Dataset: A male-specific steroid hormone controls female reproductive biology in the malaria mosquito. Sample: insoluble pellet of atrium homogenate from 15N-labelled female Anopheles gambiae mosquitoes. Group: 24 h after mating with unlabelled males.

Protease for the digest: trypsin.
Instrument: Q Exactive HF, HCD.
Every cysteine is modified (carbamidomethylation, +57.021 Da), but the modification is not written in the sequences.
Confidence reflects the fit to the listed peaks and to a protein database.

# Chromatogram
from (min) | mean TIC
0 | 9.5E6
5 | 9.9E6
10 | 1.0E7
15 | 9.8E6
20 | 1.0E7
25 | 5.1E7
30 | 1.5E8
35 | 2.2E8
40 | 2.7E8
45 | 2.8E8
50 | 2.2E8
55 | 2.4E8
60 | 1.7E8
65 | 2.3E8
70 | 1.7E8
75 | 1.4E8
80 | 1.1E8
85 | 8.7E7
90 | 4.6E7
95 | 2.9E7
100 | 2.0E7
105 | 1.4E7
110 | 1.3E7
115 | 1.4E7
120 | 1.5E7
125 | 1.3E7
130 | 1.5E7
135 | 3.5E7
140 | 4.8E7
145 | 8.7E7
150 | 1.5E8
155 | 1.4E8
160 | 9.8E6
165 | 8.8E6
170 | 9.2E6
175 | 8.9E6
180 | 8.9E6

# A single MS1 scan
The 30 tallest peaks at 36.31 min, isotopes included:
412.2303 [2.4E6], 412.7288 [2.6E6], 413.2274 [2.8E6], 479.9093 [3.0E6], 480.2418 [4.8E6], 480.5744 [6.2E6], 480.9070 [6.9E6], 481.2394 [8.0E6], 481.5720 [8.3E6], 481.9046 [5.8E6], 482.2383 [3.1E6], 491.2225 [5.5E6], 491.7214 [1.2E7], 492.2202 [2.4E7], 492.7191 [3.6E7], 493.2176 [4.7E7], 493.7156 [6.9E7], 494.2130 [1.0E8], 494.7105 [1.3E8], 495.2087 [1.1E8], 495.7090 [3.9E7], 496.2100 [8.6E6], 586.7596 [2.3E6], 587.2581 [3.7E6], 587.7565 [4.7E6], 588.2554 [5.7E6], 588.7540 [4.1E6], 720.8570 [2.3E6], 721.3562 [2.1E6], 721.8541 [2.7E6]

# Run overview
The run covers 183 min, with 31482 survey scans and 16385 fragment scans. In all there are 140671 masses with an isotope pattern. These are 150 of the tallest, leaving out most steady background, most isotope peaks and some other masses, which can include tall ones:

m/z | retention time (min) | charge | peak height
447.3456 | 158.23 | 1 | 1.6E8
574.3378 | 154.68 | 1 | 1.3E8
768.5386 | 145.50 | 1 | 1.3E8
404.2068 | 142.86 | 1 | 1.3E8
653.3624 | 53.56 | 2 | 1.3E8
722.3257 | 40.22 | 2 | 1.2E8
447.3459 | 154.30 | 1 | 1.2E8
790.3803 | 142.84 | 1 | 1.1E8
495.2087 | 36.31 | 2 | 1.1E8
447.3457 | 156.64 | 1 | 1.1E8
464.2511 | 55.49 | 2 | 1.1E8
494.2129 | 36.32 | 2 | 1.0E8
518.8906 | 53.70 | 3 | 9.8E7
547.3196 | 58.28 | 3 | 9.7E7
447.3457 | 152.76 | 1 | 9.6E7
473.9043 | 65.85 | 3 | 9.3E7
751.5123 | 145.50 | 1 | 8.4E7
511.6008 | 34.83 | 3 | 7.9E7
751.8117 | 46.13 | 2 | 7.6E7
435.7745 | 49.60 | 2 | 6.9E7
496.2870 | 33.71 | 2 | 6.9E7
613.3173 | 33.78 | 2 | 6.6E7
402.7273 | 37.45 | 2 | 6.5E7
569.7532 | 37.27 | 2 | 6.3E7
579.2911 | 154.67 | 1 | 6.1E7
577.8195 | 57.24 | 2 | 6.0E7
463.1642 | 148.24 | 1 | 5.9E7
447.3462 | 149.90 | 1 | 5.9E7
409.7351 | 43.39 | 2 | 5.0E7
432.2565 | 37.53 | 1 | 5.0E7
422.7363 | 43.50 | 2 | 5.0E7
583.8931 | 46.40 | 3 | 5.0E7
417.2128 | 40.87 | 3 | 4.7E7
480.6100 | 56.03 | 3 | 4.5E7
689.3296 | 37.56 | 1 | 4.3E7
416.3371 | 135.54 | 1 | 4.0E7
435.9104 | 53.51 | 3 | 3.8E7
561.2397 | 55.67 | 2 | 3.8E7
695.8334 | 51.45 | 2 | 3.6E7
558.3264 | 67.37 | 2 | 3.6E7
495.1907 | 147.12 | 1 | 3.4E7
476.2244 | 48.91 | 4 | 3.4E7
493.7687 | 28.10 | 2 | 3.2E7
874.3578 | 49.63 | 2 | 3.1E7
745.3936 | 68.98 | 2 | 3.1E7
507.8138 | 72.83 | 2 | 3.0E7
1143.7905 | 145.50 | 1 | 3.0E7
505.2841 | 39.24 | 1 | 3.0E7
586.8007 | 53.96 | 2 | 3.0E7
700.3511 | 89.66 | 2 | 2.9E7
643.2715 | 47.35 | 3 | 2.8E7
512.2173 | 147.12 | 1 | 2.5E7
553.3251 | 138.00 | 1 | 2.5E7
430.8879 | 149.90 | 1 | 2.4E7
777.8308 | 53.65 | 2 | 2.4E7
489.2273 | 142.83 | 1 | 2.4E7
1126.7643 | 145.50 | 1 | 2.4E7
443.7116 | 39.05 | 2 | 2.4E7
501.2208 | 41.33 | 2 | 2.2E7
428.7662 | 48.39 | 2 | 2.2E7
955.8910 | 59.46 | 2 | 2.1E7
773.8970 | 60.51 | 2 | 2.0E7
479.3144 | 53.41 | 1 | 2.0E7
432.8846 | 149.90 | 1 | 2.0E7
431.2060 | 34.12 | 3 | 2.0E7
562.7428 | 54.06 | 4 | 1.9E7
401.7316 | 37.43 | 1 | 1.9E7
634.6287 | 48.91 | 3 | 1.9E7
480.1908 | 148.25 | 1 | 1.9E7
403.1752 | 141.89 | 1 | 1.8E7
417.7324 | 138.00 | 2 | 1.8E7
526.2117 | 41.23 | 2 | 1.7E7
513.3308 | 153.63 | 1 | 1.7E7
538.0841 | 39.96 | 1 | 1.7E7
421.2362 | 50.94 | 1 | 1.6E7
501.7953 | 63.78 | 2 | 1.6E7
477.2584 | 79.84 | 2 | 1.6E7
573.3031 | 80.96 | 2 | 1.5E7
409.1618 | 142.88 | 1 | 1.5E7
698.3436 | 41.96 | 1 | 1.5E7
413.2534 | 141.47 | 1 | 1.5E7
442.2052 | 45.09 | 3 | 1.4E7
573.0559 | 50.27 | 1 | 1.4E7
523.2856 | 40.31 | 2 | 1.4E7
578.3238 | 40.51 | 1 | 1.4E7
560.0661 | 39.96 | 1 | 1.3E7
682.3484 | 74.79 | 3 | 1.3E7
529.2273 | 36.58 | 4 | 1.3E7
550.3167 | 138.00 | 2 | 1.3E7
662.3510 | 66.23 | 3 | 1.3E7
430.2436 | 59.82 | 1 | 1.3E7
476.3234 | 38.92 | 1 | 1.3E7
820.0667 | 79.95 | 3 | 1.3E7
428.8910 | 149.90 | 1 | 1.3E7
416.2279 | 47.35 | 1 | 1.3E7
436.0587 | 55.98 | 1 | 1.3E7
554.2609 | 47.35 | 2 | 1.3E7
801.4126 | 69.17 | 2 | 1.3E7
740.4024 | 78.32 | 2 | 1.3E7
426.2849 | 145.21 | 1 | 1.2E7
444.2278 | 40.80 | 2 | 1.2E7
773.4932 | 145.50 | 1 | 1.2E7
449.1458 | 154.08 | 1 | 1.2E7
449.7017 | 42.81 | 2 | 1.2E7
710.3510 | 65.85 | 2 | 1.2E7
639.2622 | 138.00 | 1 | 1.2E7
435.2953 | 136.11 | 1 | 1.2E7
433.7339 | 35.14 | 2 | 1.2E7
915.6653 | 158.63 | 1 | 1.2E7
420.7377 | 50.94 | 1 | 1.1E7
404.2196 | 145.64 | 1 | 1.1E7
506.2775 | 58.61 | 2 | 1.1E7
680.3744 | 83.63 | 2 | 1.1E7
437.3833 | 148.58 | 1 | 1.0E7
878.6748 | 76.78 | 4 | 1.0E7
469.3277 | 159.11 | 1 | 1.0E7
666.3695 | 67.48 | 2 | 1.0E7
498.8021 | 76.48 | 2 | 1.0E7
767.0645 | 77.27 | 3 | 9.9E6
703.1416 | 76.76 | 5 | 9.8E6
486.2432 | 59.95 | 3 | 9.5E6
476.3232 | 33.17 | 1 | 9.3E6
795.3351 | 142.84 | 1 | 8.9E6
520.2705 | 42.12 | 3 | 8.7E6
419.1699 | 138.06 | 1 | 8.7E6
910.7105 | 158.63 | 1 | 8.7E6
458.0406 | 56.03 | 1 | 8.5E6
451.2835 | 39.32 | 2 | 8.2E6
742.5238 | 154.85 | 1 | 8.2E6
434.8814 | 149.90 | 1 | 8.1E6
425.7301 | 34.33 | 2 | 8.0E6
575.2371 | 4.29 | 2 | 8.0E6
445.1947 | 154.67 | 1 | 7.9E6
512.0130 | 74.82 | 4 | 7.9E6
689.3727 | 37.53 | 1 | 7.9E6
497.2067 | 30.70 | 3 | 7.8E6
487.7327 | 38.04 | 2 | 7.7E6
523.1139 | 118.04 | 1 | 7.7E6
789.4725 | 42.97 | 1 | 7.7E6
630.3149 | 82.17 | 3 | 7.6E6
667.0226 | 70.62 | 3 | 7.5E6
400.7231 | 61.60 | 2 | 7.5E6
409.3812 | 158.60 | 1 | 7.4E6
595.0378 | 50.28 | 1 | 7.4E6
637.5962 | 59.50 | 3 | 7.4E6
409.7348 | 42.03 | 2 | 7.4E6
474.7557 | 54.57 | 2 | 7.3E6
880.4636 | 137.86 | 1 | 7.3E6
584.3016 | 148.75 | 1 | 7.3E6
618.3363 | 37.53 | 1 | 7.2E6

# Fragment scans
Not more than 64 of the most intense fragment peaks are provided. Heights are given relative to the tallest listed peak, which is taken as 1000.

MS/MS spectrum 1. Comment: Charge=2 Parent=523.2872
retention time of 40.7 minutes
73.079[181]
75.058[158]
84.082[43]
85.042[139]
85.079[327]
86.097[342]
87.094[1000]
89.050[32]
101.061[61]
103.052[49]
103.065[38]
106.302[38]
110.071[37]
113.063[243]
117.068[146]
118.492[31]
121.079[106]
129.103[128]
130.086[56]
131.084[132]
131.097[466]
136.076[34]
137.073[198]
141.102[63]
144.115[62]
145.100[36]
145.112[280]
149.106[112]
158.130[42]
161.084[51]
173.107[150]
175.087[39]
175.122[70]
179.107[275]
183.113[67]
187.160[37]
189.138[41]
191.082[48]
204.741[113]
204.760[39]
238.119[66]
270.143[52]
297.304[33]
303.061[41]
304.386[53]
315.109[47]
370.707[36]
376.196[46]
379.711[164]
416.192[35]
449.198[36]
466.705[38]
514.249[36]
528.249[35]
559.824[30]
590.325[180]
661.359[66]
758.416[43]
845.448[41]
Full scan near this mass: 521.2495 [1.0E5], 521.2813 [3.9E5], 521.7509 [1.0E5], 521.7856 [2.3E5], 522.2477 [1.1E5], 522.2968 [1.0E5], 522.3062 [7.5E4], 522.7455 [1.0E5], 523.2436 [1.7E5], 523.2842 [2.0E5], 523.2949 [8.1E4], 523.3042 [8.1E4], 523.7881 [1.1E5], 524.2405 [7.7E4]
Identified fragments: 376.196 y3 | 590.325 y5 | 661.359 y6 | 758.416 y7 | 379.711 y7 2+ | 845.448 y8 | 370.707 y7-H2O 2+ | 183.113 b2-H2O | 270.143 b3-H2O | 86.097 L/I immonium
Peptide matches:
  LSSPATLNSR	99%

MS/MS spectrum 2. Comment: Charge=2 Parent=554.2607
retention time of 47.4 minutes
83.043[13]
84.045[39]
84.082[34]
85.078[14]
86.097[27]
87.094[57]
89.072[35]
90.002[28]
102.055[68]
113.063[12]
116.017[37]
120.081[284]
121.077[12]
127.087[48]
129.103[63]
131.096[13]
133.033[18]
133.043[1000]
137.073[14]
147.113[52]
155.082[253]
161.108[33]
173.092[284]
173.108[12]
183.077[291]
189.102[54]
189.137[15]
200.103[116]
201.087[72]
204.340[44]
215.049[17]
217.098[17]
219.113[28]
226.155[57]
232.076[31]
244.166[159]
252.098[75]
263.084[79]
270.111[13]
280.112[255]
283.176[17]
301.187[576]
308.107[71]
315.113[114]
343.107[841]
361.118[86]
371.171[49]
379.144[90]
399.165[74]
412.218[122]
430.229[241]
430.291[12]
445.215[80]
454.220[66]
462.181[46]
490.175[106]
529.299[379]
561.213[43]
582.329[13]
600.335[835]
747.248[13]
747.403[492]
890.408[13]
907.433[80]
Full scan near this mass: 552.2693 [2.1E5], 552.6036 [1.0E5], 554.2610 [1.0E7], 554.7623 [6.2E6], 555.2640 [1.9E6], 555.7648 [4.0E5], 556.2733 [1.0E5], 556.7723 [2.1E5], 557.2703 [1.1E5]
Identified fragments: 147.113 y1 | 244.166 y2 | 301.187 y3 | 430.229 y4 | 529.299 y5 | 600.335 y6 | 747.403 y7 | 907.433 y8 | 454.220 y8 2+ | 201.087 b2 | 361.118 b3 | 129.103 y1-H2O | 226.155 y2-H2O | 283.176 y3-H2O | 412.218 y4-H2O | 582.329 y6-H2O | 890.408 y8-NH3 | 445.215 y8-H2O 2+ | 183.077 b2-H2O | 343.107 b3-H2O | 490.175 b4-H2O | 561.213 b5-H2O | 102.055 a1 | 173.092 a2 | 127.087 internal GP-CO | 155.082 internal GP | 219.113 internal FA | 232.076 internal AC | 280.112 internal CF-CO | 308.107 internal CF | 379.144 internal ACF | 84.045 E-H2O immonium | 84.082 K-NH3 immonium | 120.081 F immonium | 133.043 C(cam) immonium
Peptide matches:
  EACFAVEGPK	99%

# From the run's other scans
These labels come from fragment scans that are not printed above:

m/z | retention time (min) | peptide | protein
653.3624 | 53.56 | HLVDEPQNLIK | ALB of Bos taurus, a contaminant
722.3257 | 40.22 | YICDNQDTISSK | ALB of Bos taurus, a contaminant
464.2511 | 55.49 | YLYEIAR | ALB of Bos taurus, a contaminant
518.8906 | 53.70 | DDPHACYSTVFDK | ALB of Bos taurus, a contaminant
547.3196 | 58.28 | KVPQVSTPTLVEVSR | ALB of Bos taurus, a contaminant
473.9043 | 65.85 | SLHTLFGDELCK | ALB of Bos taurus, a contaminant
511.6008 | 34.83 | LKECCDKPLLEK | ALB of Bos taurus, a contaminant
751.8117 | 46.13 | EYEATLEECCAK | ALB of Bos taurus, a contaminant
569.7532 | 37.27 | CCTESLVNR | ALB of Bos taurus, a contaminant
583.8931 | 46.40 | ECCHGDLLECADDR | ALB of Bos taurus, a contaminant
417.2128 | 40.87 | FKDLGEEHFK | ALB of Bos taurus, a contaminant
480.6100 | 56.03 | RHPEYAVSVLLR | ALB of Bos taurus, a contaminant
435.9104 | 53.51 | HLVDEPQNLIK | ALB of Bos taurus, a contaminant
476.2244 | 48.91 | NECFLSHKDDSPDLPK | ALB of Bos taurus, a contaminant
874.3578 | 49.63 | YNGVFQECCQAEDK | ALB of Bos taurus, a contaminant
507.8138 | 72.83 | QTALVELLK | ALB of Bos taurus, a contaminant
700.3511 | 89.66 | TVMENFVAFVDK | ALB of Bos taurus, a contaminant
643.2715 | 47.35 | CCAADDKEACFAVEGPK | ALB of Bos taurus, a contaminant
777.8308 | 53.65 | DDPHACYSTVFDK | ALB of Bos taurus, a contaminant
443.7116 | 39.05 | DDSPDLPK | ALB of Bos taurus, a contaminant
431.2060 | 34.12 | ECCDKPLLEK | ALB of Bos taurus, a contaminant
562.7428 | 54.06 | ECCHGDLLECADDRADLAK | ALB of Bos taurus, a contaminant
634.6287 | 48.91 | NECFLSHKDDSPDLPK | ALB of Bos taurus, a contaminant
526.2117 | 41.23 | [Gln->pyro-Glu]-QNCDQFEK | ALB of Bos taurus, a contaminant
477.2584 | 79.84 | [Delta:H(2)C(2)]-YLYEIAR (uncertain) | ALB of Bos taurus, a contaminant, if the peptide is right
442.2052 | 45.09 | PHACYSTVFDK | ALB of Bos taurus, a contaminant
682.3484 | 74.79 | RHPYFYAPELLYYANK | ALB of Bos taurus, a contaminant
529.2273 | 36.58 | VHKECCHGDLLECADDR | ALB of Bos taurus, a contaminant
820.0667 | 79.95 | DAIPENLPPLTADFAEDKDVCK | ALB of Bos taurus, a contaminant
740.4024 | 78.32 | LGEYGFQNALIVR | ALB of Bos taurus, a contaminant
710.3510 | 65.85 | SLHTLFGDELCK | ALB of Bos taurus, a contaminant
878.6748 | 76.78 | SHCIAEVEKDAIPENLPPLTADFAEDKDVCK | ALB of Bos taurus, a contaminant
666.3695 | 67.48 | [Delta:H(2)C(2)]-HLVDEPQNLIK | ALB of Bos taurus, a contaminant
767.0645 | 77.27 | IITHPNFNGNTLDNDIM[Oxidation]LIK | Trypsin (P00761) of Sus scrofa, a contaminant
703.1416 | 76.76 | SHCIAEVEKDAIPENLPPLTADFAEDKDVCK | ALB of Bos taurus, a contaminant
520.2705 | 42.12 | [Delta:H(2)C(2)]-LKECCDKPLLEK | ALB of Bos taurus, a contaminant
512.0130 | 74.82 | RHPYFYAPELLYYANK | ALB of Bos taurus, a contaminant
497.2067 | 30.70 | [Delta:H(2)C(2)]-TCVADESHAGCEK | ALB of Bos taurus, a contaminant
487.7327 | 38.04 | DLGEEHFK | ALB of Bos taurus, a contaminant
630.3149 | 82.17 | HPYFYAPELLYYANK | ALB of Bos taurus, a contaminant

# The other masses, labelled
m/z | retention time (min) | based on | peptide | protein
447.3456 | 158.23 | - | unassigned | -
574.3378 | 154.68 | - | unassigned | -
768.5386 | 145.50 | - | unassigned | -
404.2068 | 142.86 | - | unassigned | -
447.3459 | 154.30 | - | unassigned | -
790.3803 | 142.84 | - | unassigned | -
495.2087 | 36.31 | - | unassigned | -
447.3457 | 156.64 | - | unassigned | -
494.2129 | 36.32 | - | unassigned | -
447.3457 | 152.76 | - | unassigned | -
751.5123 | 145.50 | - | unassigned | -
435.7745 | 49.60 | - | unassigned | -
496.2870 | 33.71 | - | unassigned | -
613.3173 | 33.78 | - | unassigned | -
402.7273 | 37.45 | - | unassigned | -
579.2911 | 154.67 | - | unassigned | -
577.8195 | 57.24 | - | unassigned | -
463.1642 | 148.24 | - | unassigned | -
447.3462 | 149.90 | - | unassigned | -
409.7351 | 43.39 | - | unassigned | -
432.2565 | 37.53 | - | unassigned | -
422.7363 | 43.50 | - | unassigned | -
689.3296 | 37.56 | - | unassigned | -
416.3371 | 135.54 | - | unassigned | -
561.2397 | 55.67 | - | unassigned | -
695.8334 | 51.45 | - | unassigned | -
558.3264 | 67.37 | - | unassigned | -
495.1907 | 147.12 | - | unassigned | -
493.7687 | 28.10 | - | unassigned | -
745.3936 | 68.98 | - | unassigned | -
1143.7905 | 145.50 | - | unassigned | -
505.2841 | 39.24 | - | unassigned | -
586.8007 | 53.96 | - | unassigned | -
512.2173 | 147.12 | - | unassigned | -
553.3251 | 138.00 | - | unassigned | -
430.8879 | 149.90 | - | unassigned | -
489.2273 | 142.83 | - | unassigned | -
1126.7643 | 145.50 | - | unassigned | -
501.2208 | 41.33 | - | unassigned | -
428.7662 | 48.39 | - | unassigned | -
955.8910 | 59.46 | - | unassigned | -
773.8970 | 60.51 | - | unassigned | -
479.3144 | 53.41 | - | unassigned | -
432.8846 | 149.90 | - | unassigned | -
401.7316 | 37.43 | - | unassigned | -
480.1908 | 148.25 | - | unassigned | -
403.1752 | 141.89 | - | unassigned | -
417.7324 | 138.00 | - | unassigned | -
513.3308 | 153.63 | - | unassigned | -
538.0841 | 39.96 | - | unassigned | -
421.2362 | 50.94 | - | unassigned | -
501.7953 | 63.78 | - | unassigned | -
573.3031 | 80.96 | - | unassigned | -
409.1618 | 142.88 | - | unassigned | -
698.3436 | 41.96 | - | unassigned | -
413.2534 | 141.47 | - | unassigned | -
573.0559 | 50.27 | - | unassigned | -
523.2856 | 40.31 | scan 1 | LSSPATLNSR | Trypsin (P00761) of Sus scrofa, a contaminant
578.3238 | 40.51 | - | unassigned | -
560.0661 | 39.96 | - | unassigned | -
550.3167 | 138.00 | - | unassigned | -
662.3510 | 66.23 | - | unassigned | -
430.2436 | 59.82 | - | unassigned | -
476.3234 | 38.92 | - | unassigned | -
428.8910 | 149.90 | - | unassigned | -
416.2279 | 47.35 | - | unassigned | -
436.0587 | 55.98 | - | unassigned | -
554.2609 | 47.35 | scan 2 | EACFAVEGPK | ALB of Bos taurus, a contaminant
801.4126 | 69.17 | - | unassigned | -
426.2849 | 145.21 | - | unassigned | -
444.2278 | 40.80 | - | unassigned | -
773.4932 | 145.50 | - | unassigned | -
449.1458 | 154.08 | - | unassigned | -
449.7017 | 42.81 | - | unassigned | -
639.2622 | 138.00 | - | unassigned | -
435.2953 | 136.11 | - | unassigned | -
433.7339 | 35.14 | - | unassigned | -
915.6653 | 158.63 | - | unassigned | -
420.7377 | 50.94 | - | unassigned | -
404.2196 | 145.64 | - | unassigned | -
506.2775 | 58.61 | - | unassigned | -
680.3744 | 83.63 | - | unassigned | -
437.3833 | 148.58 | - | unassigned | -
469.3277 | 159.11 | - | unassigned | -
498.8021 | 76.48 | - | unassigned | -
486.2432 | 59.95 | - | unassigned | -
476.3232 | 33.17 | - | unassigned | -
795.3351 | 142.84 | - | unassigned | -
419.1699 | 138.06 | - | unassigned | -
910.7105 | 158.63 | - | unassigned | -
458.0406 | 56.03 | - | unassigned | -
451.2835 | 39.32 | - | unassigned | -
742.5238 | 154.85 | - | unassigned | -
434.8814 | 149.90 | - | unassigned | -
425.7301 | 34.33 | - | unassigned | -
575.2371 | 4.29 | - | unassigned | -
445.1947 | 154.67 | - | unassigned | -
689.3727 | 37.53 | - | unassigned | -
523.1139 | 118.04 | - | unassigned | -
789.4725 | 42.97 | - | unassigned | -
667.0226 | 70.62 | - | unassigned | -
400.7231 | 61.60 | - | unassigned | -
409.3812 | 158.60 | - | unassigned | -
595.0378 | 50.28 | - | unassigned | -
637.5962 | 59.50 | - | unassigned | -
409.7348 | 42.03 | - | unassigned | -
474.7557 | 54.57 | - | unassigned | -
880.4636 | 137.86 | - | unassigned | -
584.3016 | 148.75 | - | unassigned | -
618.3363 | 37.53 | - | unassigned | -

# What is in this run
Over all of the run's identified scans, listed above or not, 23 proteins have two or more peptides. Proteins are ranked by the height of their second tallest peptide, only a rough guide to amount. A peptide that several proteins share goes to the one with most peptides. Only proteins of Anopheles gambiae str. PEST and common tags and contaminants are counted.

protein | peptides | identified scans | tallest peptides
Albumin (ALB, P02769, Bos taurus), a common contaminant | 60 | 614 | 1.5E8 1.3E8 1.3E8
Trypsin (P00761, Sus scrofa), a common contaminant | 4 | 60 | 8.3E7 1.4E7 1.2E7
Cytosol aminopeptidase (A0A1S4GWM4) | 11 | 34 | 5.2E6 3.1E6 2.3E6
Transglutaminase (AGAP009099, D2K8K8) | 17 | 44 | 3.0E6 2.9E6 2.8E6
Keratin, type I cytoskeletal 9 (KRT9, P35527, Homo sapiens), a common contaminant | 3 | 7 | 2.2E6 1.9E6 1.5E6
Keratin, type II cytoskeletal 1 (KRT1, P04264, Homo sapiens), a common contaminant | 12 | 19 | 3.0E6 1.8E6 1.2E6
Tubulin alpha chain (AgaP_AGAP010971, Q7PSI5) | 7 | 34 | 7.9E6 1.5E6 1.3E6
Keratin, type I cytoskeletal 10 (KRT10, P13645, Homo sapiens), a common contaminant | 12 | 19 | 5.4E6 1.4E6 1.4E6
Plugin (AGAP009368, D2K8K7) | 5 | 14 | 1.7E6 1.4E6 1.1E6
Ultrahigh sulfur keratin-associated protein (A0A903XL31) | 5 | 10 | 3.8E6 1.4E6 4.7E5
Tubulin beta chain (A0A1S4GYS5) | 12 | 46 | 2.0E6 1.2E6 9.8E5
AGAP007041-PA (1270061, Q7QIS4) | 5 | 13 | 5.9E6 1.1E6 4.3E5
Venom allergen-1 (1277030, Q7Q5I3) | 2 | 9 | 1.7E6 1.1E6
ATP synthase subunit alpha (1274812, Q7PHI8) | 4 | 5 | 9.3E5 8.6E5 3.8E5
Cytosol aminopeptidase (1281173, Q7PYI2) | 10 | 22 | 8.4E5 7.8E5 6.8E5
ADP,ATP carrier protein 1 (AGAP006782, Q27238) | 5 | 5 | 5.5E5 5.3E5 3.8E5
AGAP003340-PA (5667483, A7UTC3) | 6 | 7 | 1.2E6 4.6E5 4.2E5
Glutamate dehydrogenase (1275909, Q7PPE1) | 2 | 3 | 3.3E5 2.9E5
Cytochrome c oxidase subunit 2 (COII, P34840) | 3 | 4 | 2.8E5 2.8E5 0
Keratin, type II cytoskeletal 2 epidermal (KRT2, P35908, Homo sapiens), a common contaminant | 3 | 4 | 4.3E5 2.6E5 2.1E5
ATP synthase subunit beta (A0A1S4H8F8) | 4 | 4 | 3.4E5 2.2E5 2.1E5
arginine kinase (1281083, Q7PYN5) | 3 | 3 | 5.1E5 1.9E5 0
AGAP006099-PA (1276772, Q7Q609) | 2 | 3 | 3.9E5 1.9E5